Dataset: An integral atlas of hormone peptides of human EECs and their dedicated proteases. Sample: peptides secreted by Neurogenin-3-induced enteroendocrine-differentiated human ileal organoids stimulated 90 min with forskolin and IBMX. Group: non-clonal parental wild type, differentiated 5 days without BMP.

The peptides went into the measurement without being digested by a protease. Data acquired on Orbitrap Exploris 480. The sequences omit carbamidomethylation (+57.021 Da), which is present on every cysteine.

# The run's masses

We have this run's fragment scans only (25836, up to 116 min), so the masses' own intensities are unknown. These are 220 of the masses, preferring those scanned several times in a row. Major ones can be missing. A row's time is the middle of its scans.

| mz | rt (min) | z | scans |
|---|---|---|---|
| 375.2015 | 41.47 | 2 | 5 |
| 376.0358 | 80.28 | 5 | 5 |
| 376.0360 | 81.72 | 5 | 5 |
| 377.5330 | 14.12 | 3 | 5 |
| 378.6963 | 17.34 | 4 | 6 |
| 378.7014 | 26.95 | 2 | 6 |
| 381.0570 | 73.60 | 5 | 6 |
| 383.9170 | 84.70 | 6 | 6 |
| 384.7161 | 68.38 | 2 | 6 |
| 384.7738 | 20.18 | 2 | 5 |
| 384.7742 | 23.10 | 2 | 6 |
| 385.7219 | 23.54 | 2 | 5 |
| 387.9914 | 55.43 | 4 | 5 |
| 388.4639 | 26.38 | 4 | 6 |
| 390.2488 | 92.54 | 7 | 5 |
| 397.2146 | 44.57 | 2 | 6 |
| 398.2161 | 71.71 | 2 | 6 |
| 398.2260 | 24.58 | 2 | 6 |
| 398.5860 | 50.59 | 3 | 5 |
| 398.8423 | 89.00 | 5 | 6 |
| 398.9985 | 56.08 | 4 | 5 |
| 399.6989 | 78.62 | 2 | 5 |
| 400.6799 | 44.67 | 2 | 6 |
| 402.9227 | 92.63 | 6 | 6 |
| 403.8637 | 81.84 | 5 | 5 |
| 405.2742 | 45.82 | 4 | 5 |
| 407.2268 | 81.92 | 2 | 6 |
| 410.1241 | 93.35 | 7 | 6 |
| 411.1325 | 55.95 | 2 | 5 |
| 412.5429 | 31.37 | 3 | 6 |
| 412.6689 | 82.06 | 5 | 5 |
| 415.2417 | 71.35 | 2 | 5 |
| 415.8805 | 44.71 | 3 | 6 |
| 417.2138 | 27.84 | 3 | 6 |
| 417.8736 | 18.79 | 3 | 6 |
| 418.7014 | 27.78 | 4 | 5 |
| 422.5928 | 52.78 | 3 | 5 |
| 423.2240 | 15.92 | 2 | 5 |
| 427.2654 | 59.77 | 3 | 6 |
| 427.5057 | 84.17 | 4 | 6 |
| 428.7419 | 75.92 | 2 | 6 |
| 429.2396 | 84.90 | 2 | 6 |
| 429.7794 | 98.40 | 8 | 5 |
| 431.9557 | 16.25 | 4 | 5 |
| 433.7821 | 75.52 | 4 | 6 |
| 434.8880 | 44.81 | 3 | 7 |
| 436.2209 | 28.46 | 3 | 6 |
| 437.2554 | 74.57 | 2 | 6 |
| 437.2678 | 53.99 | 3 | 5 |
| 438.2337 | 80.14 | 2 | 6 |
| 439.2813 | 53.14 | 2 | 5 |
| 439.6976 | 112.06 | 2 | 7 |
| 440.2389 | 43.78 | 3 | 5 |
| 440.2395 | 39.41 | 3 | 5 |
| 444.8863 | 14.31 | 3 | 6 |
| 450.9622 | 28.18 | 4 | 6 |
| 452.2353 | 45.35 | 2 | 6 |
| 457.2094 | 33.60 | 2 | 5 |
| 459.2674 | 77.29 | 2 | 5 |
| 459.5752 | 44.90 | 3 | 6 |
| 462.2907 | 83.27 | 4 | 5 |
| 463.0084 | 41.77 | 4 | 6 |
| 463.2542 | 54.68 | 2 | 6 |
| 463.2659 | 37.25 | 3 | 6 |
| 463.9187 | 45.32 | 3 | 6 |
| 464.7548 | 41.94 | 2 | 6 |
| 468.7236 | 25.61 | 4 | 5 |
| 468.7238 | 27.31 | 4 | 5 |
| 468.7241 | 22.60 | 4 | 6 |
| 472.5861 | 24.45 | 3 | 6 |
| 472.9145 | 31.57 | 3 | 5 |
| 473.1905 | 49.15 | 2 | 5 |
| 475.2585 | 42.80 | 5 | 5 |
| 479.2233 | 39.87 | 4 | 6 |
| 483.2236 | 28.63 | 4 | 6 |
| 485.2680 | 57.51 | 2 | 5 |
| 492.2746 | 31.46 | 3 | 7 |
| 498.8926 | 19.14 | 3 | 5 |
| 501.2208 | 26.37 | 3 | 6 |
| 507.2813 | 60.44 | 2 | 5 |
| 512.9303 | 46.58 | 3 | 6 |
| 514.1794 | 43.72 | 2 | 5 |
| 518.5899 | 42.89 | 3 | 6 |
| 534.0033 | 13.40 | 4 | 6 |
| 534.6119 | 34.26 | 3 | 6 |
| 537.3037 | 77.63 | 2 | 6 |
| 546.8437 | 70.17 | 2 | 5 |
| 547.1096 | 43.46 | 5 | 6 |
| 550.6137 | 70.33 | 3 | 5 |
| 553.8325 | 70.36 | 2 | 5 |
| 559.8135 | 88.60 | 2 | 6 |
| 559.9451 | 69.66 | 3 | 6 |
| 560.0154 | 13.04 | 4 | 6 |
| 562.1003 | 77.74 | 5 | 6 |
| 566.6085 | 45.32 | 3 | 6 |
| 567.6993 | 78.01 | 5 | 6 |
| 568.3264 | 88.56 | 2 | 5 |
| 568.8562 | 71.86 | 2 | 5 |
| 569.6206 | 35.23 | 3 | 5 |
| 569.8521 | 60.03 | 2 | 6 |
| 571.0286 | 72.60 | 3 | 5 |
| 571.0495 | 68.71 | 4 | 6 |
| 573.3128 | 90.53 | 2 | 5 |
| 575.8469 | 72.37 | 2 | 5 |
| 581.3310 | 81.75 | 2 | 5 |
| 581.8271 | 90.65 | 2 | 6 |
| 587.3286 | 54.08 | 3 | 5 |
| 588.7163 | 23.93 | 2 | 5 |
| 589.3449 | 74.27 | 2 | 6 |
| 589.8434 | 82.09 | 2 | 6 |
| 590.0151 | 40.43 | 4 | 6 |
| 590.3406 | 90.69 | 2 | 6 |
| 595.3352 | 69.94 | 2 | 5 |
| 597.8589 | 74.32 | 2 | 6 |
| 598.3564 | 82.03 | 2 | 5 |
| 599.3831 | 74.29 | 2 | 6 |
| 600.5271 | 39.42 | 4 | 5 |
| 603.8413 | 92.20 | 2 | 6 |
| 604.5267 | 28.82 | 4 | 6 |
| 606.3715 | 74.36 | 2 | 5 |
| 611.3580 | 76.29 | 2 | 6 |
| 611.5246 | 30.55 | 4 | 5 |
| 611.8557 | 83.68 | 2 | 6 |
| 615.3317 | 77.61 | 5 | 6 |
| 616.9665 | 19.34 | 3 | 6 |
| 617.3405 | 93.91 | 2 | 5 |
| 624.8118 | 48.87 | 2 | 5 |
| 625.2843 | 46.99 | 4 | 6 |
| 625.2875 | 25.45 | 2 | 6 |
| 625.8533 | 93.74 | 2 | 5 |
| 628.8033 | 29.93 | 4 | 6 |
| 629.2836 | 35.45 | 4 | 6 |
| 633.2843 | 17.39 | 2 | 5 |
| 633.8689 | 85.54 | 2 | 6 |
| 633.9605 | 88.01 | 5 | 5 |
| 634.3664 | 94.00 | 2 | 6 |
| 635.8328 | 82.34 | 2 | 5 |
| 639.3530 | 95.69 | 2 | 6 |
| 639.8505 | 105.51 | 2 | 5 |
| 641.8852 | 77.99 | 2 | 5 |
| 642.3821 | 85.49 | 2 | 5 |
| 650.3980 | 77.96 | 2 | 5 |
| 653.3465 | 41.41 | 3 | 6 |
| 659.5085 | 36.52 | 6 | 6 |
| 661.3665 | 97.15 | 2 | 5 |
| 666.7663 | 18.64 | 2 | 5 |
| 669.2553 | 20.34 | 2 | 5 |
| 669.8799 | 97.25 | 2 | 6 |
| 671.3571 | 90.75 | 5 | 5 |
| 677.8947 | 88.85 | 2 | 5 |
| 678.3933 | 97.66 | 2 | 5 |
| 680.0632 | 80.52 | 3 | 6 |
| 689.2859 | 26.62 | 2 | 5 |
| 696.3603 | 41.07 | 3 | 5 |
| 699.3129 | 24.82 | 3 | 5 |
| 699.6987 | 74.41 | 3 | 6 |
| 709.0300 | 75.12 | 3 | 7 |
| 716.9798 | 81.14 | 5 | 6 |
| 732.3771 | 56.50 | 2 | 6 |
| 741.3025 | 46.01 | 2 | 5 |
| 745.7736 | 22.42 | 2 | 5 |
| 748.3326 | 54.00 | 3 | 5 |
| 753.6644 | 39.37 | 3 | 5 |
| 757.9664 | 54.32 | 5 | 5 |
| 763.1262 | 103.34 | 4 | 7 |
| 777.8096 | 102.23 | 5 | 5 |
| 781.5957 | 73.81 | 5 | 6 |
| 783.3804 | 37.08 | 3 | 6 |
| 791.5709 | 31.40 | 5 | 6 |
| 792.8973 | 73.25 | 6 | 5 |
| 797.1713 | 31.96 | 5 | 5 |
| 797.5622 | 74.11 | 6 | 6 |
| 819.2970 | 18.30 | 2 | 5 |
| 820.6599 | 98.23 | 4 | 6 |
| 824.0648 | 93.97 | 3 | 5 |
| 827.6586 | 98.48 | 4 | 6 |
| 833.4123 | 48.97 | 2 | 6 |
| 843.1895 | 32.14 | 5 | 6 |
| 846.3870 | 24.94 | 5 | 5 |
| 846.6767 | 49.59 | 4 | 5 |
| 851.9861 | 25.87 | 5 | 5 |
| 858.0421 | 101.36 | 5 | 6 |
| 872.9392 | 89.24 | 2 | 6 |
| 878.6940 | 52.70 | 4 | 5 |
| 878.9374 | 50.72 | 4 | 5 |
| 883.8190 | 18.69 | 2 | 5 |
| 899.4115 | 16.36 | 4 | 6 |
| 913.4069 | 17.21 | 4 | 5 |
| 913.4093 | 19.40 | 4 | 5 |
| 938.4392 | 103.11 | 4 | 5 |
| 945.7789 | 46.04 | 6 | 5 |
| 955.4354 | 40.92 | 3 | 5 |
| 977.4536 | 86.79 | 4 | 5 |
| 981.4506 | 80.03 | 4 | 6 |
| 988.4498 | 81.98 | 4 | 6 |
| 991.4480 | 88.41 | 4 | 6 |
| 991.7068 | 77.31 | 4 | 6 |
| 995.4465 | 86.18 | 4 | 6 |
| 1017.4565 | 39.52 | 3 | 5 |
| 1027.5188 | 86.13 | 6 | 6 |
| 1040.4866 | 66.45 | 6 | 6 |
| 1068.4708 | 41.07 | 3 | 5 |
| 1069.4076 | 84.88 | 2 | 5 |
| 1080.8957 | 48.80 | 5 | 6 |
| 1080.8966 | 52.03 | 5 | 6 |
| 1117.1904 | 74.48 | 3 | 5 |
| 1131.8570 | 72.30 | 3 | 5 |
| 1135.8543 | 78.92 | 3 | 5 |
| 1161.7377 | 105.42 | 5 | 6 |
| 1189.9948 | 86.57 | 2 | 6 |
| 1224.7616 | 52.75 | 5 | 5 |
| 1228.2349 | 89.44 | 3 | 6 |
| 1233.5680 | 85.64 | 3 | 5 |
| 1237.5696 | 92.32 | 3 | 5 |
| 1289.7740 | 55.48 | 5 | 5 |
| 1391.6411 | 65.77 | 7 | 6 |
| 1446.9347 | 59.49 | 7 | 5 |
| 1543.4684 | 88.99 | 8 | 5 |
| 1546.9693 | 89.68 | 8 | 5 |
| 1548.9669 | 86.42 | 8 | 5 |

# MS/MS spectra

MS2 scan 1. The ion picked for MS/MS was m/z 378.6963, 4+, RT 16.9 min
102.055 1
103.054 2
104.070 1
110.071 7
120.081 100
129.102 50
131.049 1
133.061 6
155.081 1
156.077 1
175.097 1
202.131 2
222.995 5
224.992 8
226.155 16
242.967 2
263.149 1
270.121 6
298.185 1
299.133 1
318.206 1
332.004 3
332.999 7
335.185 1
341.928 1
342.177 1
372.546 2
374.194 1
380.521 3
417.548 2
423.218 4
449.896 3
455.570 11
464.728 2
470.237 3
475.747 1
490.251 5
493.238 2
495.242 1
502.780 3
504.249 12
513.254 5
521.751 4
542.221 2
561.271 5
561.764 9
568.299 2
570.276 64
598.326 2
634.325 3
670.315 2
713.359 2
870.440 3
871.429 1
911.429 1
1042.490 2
Peak identities:
y1	133.061
y2	270.121
y4	470.237
y5	598.326
y6	713.359
y8^2	464.728
y9^2	493.238
y10	1042.490
y10^2	521.751
y11^2	570.276
y11^3	380.521
y12^2	634.325
y12^3	423.218
y13^3	455.570
y13^4	341.928
y8-NH3	911.429
y11-H2O^2	561.271
y11-NH3^2	561.764
b10-NH3^2	513.254
prec-H2O^4	374.194
internal-PG	155.081
internal-PK	226.155
internal-PGGS	299.133
internal-PGGSQD	542.221
imm. H	110.071
imm. F	120.081
y13^4 isotope	342.177
Candidates:
1. FPKPGGSQDKSLHN, probability 99%
Protein: Secretogranin-3 (SCG3, Q8WXD2)

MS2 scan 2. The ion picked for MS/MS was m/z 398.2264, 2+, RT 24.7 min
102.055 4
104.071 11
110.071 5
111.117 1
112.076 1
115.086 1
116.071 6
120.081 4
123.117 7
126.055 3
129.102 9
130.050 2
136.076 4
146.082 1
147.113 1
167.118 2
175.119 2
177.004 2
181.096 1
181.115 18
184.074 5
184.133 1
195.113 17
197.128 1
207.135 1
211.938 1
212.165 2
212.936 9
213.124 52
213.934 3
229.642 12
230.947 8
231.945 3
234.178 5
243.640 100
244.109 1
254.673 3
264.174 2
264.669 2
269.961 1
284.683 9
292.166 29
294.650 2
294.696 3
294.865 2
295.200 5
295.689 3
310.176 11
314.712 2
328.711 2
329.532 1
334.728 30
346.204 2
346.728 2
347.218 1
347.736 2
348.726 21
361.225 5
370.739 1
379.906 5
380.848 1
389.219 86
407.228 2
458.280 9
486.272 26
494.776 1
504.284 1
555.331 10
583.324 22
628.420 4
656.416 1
Peak identities:
y1	116.071
y2	213.124
y3	310.176
y4	407.228
y5	504.284
b2	195.113
b3	292.166
b4	389.219
b5	486.272
b6	583.324
a2	167.118
a3	264.174
a4	361.225
a5	458.280
a6	555.331
Candidates:
1. PPPPPPPP, probability 99%
Protein: E3 ubiquitin-protein ligase UBR4 (UBR4, Q5T4S7) (or a close relative)

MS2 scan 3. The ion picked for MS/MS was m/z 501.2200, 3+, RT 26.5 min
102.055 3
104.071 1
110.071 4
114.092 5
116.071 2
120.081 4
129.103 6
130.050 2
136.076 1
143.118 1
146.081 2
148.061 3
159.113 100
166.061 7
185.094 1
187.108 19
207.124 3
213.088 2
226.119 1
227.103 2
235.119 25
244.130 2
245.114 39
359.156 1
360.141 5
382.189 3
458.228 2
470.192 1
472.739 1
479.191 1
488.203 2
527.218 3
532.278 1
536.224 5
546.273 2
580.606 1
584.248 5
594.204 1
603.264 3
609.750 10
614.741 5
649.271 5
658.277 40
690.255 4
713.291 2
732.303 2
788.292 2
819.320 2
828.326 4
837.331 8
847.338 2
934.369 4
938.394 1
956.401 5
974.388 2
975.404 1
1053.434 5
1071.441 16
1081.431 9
Peak identities:
y1	148.061
y2	245.114
y3	360.141
y5	603.264
y6	732.303
y7	847.338
y8	934.369
y9	1081.431
y10^2	609.750
y11^2	658.277
b2	187.108
y1-H2O	130.050
y2-H2O	227.103
y11-H2O^2	649.271
a2	159.113
internal-DP-CO	185.094
internal-PH-CO	207.124
internal-DP	213.088
internal-PH	235.119
internal-DK	244.130
internal-DKD	359.156
internal-PHF	382.189
internal-DEDK	488.203
internal-PHFSD	584.248
internal-PHFSDE	713.291
imm. E	102.055
imm. H	110.071
imm. F	120.081
Candidates:
1. SVPHFSDEDKDPE, probability 99%
Protein: Neuroendocrine protein 7B2 (SCG5, P05408)

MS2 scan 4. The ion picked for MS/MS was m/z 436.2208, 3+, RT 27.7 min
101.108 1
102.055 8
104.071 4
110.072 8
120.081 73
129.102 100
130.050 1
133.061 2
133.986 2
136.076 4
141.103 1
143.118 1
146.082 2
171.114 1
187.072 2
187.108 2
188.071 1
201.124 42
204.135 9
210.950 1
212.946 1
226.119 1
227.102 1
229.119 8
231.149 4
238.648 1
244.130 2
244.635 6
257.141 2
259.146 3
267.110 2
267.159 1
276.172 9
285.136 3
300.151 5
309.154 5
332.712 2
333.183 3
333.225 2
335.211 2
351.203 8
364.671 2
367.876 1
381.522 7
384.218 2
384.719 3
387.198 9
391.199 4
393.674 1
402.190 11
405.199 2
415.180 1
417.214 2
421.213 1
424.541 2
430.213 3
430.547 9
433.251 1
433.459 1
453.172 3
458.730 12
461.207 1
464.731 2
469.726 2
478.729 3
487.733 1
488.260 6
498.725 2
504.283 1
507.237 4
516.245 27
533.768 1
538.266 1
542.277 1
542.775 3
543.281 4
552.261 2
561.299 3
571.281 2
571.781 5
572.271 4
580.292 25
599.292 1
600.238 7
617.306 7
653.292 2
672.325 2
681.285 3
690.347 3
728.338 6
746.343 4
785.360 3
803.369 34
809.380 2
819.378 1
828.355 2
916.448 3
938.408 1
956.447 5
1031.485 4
Peak identities:
y2	204.135
y3	351.203
y4	488.260
y4^2	244.635
y5	617.306
y5^2	309.154
y6	746.343
y7	803.369
y7^2	402.190
y8	916.448
y8^2	458.730
y9	1031.485
y9^2	516.245
y10^2	580.292
y10^3	387.198
b2	276.172
b3	391.199
b4	504.283
b5	561.299
b6	690.347
b8	956.447
b8^2	478.729
b9^2	552.261
y2-NH3	187.108
y5-H2O	599.292
y5-H2O^2	300.151
y6-H2O	728.338
y6-H2O^2	364.671
y7-H2O	785.360
y7-NH3^2	393.674
y9-H2O^2	507.237
y10-H2O^2	571.281
y10-NH3^2	571.781
b2-NH3	259.146
b4-NH3^2	244.130
b8-H2O^2	469.726
prec-H2O^3	430.213
prec-NH3^3	430.547
internal-LG-CO	143.118
internal-LG	171.114
internal-GE	187.072
internal-DL-CO	201.124
internal-DL	229.119
internal-HF-CO	257.141
internal-EH	267.110
internal-HF	285.136
internal-DLGE	415.180
internal-GEEH	453.172
internal-EHFK	542.277
imm. K	101.108
imm. E	102.055
imm. H	110.072
imm. F	120.081
Candidates:
1. FKDLGEEHFKG, probability 99%
Protein: Albumin (ALB, P02769, Bos taurus), a common contaminant

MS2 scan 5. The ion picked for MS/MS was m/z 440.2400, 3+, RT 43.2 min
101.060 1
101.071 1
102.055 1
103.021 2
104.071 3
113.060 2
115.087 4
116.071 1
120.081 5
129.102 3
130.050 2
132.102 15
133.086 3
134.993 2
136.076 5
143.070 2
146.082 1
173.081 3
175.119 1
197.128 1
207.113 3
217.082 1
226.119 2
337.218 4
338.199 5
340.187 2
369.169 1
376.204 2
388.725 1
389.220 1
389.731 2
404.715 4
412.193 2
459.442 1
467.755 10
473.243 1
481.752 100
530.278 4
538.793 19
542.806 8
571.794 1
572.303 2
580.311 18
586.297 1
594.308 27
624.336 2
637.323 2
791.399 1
Peak identities:
y1	132.102
b6^2	376.204
b7^2	404.715
b9^2	481.752
b10^2	530.278
b11^2	594.308
y3-NH3	340.187
b7-NH3	791.399
b9-NH3^2	473.243
internal-PQ	226.119
imm. Q	101.071
imm. F	120.081
imm. Y	136.076
Candidates:
1. RAYGFRGPGPQL, probability 90%
Protein: Chromogranin-A (CHGA, P10645)

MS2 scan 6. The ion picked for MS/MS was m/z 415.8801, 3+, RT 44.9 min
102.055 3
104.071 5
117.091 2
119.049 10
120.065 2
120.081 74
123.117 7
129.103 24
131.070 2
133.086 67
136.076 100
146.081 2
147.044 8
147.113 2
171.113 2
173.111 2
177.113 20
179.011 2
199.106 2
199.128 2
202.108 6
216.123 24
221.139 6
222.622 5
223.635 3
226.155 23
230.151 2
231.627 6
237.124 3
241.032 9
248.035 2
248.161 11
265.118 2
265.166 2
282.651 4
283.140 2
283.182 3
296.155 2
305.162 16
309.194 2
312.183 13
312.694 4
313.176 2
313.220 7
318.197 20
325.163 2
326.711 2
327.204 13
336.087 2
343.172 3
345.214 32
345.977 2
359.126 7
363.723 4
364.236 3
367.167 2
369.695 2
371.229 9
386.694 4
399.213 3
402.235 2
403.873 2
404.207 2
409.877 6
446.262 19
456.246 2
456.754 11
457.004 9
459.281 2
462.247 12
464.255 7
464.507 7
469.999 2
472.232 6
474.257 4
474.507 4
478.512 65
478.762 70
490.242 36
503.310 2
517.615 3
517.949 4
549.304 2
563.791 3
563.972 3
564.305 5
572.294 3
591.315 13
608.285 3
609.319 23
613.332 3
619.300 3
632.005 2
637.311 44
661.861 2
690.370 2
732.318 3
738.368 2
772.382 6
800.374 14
Peak identities:
y1	120.065
y2	248.161
y3	345.214
y3^2	173.111
y4	446.262
y4^2	223.635
y5	609.319
b3	343.172
b4	490.242
b5	637.311
b6	800.374
b9^2	563.791
y2-H2O	230.151
y3-H2O	327.204
y5-H2O	591.315
y6-H2O^2	369.695
b3-H2O	325.163
b4-H2O	472.232
b5-H2O	619.300
a1	102.055
a4	462.247
a6	772.382
prec-H2O^3	409.877
internal-PK	226.155
internal-YT-CO	237.124
internal-YT	265.118
imm. F	120.081
imm. Y	136.076
Candidates:
1. ERGFFYTPKT, probability 99%
Protein: Insulin (INS, P01308) (or a close relative)

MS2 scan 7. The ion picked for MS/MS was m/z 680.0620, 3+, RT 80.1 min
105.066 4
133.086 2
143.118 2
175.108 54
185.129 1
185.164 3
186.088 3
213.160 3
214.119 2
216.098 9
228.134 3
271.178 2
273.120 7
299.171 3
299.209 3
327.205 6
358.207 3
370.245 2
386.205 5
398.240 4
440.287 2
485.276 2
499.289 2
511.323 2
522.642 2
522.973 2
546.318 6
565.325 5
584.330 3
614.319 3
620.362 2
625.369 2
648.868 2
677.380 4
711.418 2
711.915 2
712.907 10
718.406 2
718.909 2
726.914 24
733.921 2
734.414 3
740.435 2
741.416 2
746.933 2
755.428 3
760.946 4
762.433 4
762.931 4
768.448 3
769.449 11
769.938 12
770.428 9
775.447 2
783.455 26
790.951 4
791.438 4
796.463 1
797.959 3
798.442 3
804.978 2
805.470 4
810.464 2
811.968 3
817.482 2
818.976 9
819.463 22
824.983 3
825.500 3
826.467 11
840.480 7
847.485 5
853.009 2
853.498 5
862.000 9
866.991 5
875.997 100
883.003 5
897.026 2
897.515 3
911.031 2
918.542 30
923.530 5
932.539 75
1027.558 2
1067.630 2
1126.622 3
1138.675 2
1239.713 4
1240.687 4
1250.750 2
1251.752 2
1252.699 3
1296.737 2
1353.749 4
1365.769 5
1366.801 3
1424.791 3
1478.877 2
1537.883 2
Peak identities:
y2	175.108
b2	216.098
b3	273.120
b4	386.205
b5	499.289
b6	614.319
b9	1027.558
b10	1126.622
b11	1239.713
b11^2	620.362
b12	1296.737
b12^2	648.868
b13	1353.749
b13^2	677.380
b14^2	726.914
b15^2	783.455
b16^2	818.976
b17^2	847.485
b18^2	875.997
b19^2	932.539
y4-H2O	327.205
y14-H2O	1250.750
b14-NH3^2	718.406
b16-NH3^2	810.464
b18-H2O^2	866.991
b19-H2O^2	923.530
a4	358.207
internal-IA	185.129
internal-VL-CO	185.164
internal-QG	186.088
internal-VL	213.160
internal-GGV	214.119
internal-LGG	228.134
internal-QGL	299.171
b14-NH3^2 isotope	718.909
y14-H2O isotope	1251.752
Candidates:
1. SQGLLDRKEVLGGVIAGGLVG, probability 99%
Protein: Syndecan-1 (SDC1, P18827)

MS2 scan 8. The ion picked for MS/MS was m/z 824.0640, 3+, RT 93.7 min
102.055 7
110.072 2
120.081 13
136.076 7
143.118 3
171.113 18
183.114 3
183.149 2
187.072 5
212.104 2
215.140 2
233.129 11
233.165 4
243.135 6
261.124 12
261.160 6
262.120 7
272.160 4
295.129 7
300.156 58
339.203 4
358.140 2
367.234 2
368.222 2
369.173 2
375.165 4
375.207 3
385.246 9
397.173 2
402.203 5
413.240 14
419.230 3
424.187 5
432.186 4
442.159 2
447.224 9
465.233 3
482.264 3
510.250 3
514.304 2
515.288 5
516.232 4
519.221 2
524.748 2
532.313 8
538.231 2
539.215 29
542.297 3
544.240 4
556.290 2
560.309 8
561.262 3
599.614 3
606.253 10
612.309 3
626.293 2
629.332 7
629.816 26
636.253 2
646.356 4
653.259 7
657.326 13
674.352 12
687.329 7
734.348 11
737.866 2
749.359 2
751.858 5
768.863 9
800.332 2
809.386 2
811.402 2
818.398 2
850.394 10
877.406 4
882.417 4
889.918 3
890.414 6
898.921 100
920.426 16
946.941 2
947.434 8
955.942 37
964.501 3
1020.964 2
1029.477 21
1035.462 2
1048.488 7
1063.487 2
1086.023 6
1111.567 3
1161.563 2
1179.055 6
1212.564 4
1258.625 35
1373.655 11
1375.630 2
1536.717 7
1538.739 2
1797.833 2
Peak identities:
y2	295.129
y3	432.186
y4	519.221
y5	606.253
y6	734.348
y7	920.426
y8	1048.488
y8^2	524.748
y9	1161.563
y10	1258.625
y10^2	629.816
y11	1373.655
y11^2	687.329
y12	1536.717
y12^2	768.863
y13^2	850.394
y14^2	898.921
y15^2	955.942
y16^2	1029.477
y17^2	1086.023
y19^2	1179.055
b2	171.113
b3	300.156
b4	413.240
b5	560.309
b6	674.352
b10	1212.564
y8-NH3^2	516.232
y14-H2O^2	889.918
y14-NH3^2	890.414
y15-H2O^2	946.941
y15-NH3^2	947.434
y16-NH3^2	1020.964
b5-H2O	542.297
b6-NH3	657.326
a2	143.118
a3	272.160
a4	385.246
a5	532.313
a6	646.356
internal-GE	187.072
internal-NP	212.104
internal-EL-CO	215.140
internal-PY-CO	233.129
internal-LF-CO	233.165
internal-EL	243.135
internal-PY	261.124
internal-LF	261.160
internal-FN	262.120
internal-PLQ	339.203
internal-NPY	375.165
internal-PYY	424.187
internal-YYD	442.159
internal-GELF	447.224
internal-NPYY	538.231
internal-PYYD	539.215
imm. E	102.055
imm. H	110.072
imm. F	120.081
imm. Y	136.076
Candidates:
1. LGELFNPYYDPLQWKSSHFE, probability 99%
Protein: Secretogranin-1 (CHGB, P05060)

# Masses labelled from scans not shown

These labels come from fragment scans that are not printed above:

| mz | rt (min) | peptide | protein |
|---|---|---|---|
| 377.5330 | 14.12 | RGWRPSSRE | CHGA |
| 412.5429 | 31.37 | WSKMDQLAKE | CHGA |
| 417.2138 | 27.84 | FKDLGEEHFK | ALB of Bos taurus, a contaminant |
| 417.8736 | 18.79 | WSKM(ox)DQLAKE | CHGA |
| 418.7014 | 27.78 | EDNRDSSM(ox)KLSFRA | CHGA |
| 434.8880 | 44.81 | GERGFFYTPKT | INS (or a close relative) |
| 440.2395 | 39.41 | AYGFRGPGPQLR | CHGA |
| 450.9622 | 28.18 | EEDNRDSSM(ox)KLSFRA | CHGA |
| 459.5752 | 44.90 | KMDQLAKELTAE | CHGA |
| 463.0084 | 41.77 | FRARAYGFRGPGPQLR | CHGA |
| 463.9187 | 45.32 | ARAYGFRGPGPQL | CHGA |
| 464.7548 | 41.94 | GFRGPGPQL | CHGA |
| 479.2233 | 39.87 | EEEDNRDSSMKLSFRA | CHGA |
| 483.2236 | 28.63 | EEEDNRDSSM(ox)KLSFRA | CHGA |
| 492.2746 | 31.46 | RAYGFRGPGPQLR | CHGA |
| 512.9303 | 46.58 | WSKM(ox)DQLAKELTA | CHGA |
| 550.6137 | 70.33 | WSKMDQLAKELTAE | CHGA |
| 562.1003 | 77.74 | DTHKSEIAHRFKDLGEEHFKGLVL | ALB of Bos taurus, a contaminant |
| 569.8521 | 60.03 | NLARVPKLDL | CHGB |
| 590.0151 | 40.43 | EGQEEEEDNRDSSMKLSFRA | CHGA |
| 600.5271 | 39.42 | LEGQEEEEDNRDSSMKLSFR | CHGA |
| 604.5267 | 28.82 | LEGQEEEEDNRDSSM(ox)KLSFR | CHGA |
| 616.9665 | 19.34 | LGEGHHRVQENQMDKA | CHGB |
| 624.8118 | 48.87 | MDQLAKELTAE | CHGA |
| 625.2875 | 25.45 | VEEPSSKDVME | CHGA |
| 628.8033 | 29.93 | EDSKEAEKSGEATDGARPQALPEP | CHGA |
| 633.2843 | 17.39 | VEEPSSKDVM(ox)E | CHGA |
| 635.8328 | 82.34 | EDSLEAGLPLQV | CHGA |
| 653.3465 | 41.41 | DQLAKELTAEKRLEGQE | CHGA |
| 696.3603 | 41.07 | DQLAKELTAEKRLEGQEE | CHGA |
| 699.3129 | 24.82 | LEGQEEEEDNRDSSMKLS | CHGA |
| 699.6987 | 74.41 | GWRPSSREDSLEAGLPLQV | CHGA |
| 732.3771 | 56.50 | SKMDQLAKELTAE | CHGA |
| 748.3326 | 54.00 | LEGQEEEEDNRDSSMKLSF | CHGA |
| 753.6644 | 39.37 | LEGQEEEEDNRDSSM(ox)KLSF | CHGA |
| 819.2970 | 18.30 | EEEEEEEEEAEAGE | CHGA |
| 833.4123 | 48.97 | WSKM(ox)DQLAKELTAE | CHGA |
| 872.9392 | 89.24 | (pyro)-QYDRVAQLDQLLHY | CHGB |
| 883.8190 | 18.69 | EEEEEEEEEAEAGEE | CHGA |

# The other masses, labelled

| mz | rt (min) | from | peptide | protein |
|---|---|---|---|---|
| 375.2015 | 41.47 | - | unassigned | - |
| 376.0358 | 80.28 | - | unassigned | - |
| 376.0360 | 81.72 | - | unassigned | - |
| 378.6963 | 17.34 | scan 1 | FPKPGGSQDKSLHN | SCG3 |
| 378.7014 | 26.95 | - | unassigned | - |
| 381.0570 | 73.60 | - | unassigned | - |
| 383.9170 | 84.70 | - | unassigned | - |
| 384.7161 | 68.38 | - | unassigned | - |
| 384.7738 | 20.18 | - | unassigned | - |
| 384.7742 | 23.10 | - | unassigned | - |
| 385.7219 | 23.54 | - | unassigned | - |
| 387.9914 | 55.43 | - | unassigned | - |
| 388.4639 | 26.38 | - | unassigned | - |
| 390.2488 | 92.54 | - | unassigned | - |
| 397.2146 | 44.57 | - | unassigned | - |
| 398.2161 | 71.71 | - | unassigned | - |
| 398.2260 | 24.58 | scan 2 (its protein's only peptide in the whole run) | PPPPPPPP | UBR4 (or a close relative) (rests on one peptide) |
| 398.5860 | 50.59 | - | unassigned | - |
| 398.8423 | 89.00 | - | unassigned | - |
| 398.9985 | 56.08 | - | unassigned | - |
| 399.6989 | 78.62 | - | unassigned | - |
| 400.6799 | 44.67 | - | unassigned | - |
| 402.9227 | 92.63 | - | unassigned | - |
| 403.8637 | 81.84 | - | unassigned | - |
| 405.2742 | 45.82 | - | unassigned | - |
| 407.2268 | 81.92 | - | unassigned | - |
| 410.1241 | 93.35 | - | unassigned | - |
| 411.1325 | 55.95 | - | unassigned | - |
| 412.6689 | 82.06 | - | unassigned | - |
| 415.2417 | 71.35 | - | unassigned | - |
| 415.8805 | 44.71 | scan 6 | ERGFFYTPKT | INS (or a close relative) |
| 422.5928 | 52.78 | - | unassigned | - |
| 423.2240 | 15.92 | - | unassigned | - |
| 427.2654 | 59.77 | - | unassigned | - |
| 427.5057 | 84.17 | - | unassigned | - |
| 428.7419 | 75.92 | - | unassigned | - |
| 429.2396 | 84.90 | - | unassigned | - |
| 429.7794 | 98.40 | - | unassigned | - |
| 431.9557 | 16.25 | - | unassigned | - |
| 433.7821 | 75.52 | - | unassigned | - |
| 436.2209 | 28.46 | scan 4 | FKDLGEEHFKG | ALB of Bos taurus, a contaminant |
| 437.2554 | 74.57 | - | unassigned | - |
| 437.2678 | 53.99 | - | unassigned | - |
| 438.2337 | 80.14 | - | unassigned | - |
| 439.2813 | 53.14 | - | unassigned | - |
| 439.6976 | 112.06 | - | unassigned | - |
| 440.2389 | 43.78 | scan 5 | RAYGFRGPGPQL | CHGA |
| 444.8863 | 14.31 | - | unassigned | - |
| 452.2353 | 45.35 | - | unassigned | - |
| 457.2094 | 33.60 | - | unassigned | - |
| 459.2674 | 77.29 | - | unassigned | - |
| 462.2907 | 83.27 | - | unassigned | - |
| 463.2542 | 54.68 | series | probably an ethoxylated polymer, in a series 44.026 Da apart in neutral mass | - |
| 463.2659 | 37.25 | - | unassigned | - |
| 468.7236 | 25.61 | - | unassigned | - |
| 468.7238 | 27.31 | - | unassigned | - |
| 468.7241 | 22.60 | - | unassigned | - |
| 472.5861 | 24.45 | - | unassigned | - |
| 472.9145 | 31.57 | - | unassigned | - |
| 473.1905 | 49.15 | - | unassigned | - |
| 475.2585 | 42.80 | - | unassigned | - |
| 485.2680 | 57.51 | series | probably an ethoxylated polymer, in a series 44.026 Da apart in neutral mass | - |
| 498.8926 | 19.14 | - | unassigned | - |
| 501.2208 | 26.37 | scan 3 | SVPHFSDEDKDPE | SCG5 |
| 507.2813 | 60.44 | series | probably an ethoxylated polymer, in a series 44.026 Da apart in neutral mass | - |
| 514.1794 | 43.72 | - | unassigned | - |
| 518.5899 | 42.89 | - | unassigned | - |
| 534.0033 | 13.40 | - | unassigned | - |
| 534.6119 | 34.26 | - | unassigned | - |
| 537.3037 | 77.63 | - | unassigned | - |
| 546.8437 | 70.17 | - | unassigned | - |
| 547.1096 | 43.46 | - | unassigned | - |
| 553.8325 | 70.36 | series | probably an ethoxylated polymer, in a series 44.026 Da apart in neutral mass | - |
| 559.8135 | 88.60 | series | probably an ethoxylated polymer, in a series 44.026 Da apart in neutral mass | - |
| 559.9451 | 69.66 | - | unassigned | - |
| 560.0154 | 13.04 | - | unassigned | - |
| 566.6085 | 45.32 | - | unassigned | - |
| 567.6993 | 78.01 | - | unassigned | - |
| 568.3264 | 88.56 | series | probably an ethoxylated polymer, in a series 44.026 Da apart in neutral mass | - |
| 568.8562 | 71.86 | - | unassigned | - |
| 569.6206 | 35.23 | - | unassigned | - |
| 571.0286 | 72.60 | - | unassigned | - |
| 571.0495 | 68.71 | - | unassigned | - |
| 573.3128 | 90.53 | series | probably an ethoxylated polymer, in a series 44.026 Da apart in neutral mass | - |
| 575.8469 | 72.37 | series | probably an ethoxylated polymer, in a series 44.026 Da apart in neutral mass | - |
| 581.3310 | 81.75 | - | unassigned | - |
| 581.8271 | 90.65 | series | probably an ethoxylated polymer, in a series 44.026 Da apart in neutral mass | - |
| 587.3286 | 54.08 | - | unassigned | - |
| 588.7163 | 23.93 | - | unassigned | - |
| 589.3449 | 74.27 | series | probably an ethoxylated polymer, in a series 44.026 Da apart in neutral mass | - |
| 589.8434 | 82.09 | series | probably an ethoxylated polymer, in a series 44.026 Da apart in neutral mass | - |
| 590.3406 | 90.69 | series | probably an ethoxylated polymer, in a series 44.026 Da apart in neutral mass | - |
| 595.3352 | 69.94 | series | probably an ethoxylated polymer, in a series 44.026 Da apart in neutral mass | - |
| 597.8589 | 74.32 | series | probably an ethoxylated polymer, in a series 44.026 Da apart in neutral mass | - |
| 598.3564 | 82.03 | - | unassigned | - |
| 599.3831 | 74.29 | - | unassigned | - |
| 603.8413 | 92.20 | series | probably an ethoxylated polymer, in a series 44.026 Da apart in neutral mass | - |
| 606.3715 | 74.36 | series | probably an ethoxylated polymer, in a series 44.026 Da apart in neutral mass | - |
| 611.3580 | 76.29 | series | probably an ethoxylated polymer, in a series 44.026 Da apart in neutral mass | - |
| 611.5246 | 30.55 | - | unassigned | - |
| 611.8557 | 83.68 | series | probably an ethoxylated polymer, in a series 44.026 Da apart in neutral mass | - |
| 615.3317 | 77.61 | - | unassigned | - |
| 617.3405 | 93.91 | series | probably an ethoxylated polymer, in a series 44.026 Da apart in neutral mass | - |
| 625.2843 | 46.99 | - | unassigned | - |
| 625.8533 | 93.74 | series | probably an ethoxylated polymer, in a series 44.026 Da apart in neutral mass | - |
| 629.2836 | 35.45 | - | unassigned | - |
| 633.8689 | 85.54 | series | probably an ethoxylated polymer, in a series 44.026 Da apart in neutral mass | - |
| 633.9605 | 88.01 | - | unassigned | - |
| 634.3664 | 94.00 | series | probably an ethoxylated polymer, in a series 44.026 Da apart in neutral mass | - |
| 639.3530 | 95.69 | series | probably an ethoxylated polymer, in a series 44.026 Da apart in neutral mass | - |
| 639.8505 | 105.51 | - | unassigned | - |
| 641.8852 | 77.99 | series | probably an ethoxylated polymer, in a series 44.026 Da apart in neutral mass | - |
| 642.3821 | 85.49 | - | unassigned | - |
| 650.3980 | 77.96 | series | probably an ethoxylated polymer, in a series 44.026 Da apart in neutral mass | - |
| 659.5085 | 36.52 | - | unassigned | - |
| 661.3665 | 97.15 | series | probably an ethoxylated polymer, in a series 44.026 Da apart in neutral mass | - |
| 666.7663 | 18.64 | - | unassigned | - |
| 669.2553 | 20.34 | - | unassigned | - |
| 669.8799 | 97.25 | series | probably an ethoxylated polymer, in a series 44.026 Da apart in neutral mass | - |
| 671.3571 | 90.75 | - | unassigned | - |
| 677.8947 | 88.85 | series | probably an ethoxylated polymer, in a series 44.026 Da apart in neutral mass | - |
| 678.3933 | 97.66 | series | probably an ethoxylated polymer, in a series 44.026 Da apart in neutral mass | - |
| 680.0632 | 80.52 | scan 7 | SQGLLDRKEVLGGVIAGGLVG | SDC1 |
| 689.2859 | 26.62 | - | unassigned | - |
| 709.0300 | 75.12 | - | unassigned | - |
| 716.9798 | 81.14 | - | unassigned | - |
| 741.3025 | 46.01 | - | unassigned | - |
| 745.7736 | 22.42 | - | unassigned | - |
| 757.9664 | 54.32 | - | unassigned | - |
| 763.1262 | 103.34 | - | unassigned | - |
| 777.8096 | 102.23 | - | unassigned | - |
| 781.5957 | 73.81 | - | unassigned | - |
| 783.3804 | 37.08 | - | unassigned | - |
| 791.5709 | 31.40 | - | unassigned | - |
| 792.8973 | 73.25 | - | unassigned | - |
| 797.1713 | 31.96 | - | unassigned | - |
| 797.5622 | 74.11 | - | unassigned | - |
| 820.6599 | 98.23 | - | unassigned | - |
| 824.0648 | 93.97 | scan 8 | LGELFNPYYDPLQWKSSHFE | CHGB |
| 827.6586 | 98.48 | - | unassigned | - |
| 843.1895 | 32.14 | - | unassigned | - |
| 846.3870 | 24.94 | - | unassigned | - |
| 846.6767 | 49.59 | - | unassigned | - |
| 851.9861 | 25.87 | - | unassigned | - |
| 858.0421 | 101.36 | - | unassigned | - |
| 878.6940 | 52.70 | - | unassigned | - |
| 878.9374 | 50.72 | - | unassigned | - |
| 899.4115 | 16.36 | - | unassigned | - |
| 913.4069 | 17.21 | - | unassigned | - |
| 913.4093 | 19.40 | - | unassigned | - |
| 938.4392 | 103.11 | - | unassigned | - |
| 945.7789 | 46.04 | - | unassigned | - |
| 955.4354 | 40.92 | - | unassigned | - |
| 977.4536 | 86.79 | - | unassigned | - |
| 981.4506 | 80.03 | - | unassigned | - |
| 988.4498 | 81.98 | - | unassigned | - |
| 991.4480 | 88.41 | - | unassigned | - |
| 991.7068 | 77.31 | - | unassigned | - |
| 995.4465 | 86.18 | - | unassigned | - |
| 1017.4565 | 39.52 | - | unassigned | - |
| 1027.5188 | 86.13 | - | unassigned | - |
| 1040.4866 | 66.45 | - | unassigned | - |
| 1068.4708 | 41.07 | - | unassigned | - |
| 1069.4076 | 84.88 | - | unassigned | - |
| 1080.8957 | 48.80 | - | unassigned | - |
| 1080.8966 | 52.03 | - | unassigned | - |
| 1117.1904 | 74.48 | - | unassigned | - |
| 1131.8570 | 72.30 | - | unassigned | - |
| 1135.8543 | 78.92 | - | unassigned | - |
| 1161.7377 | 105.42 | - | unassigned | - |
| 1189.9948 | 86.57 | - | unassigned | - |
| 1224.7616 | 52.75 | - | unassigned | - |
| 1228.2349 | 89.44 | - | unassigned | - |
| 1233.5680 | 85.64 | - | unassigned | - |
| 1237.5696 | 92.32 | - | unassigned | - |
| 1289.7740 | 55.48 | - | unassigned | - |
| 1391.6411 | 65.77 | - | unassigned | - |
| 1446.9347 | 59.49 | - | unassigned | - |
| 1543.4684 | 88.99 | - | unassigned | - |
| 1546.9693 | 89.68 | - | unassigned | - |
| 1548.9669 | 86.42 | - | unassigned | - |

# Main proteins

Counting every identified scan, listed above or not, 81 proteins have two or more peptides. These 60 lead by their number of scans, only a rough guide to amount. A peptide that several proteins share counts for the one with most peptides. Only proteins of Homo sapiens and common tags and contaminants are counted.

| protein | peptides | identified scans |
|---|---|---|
| Chromogranin-A (CHGA, P10645) | 389 | 1025 |
| Albumin (ALB, P02769, Bos taurus), a common contaminant | 75 | 225 |
| Secretogranin-1 (CHGB, P05060) | 91 | 203 |
| Somatostatin (SST, P61278) | 37 | 50 |
| Keratin, type II cytoskeletal 8 (KRT8, P05787) | 40 | 48 |
| Keratin, type I cytoskeletal 10 (KRT10, P13645), a common contaminant | 31 | 44 |
| Keratin, type II cytoskeletal 1 (KRT1, P04264), a common contaminant | 28 | 44 |
| Neuroendocrine protein 7B2 (SCG5, P05408) | 24 | 39 |
| Keratin, type I cytoskeletal 9 (KRT9, P35527), a common contaminant | 29 | 38 |
| Retinoic acid-induced protein 3 (GPRC5A, Q8NFJ5) | 11 | 25 |
| ProSAAS (PCSK1N, Q9UHG2) | 16 | 24 |
| Keratin, type II cytoskeletal 2 epidermal (KRT2, P35908), a common contaminant | 18 | 23 |
| Golgi membrane protein 1 (GOLM1, Q8NBJ4) | 12 | 15 |
| Carbonic anhydrase 9 (CA9, Q16790) | 11 | 15 |
| Olfactomedin-4 (OLFM4, Q6UX06) | 9 | 14 |
| Insulin (INS, P01308) (or a close relative) | 5 | 14 |
| Polymeric immunoglobulin receptor (PIGR, P01833) | 10 | 12 |
| Neurosecretory protein VGF (VGF, O15240) | 9 | 12 |
| Glyceraldehyde-3-phosphate dehydrogenase (GAPDH, P04406) | 9 | 11 |
| Promotilin (MLN, P12872) | 7 | 10 |
| Pro-glucagon (GCG, P01275) | 7 | 10 |
| Syndecan-1 (SDC1, P18827) | 5 | 10 |
| Gastrin (GAST, P01350) | 8 | 9 |
| Dermcidin (DCD, P81605), a common contaminant | 8 | 9 |
| Beta-1,3-N-acetylglucosaminyltransferase lunatic fringe (LFNG, Q8NES3) | 5 | 9 |
| Pyruvate kinase PKM (PKM, P14618) | 7 | 8 |
| FXYD domain-containing ion transport regulator 3 (FXYD3, Q14802) | 6 | 8 |
| CD99 antigen (CD99, P14209) | 4 | 8 |
| Secretogranin-3 (SCG3, Q8WXD2) | 4 | 8 |
| Catalase (CAT, P00432, Bos taurus), a common contaminant | 2 | 8 |
| HLA class I histocompatibility antigen, A alpha chain (HLA-A, P04439) | 7 | 7 |
| Actin, cytoplasmic 2 (ACTG1, P63261) (or a close relative) | 6 | 7 |
| Histone H1.4 (H1-4, P10412) | 6 | 7 |
| Desmoglein-2 (DSG2, Q14126) | 5 | 7 |
| Neuroendocrine convertase 1 (PCSK1, P29120) | 4 | 7 |
| Epidermal growth factor receptor kinase substrate 8 (EPS8, Q12929) | 6 | 6 |
| Beta-2-microglobulin (B2M, P61769) | 5 | 6 |
| Keratin, type I cytoskeletal 18 (KRT18, P05783) | 5 | 6 |
| Histone H4 (H4C1, P62805) | 5 | 5 |
| Melanoma-derived growth regulatory protein (MIA, Q16674) | 5 | 5 |
| Mucin-1 (MUC1, P15941) | 4 | 5 |
| Nectin-1 (NECTIN1, Q15223) | 2 | 5 |
| Keratin, type II cytoskeletal 5 (KRT5, P13647), a common contaminant | 4 | 4 |
| Ezrin (EZR, P15311) | 4 | 4 |
| Histone H1.2 (H1-2, P16403) | 4 | 4 |
| Apolipoprotein A-I (APOA1, P15497, Bos taurus), a common contaminant | 3 | 4 |
| Malectin (MLEC, Q14165) | 2 | 4 |
| Mucin-13 (MUC13, Q9H3R2) | 2 | 4 |
| Histone H2A type 1-D (H2AC7, P20671) (or a close relative) | 3 | 3 |
| Syntenin-1 (SDCBP, O00560) | 3 | 3 |
| Keratin, type I cytoskeletal 14 (KRT14, P02533) (or a close relative), a common contaminant | 3 | 3 |
| Large ribosomal subunit protein eL8 (RPL7A, P62424) | 3 | 3 |
| Disintegrin and metalloproteinase domain-containing protein 10 (ADAM10, O14672) | 3 | 3 |
| Prothymosin alpha (PTMA, P06454) | 3 | 3 |
| Calreticulin (CALR, P27797) | 2 | 3 |
| Peptide YY (PYY, P10082) | 2 | 3 |
| Peroxiredoxin-1 (PRDX1, Q06830) | 2 | 3 |
| Small integral membrane protein 24 (SMIM24, O75264) | 2 | 3 |
| Neuropeptide W (NPW, Q8N729) | 2 | 3 |
| High mobility group protein HMG-I/HMG-Y (HMGA1, P17096) | 2 | 2 |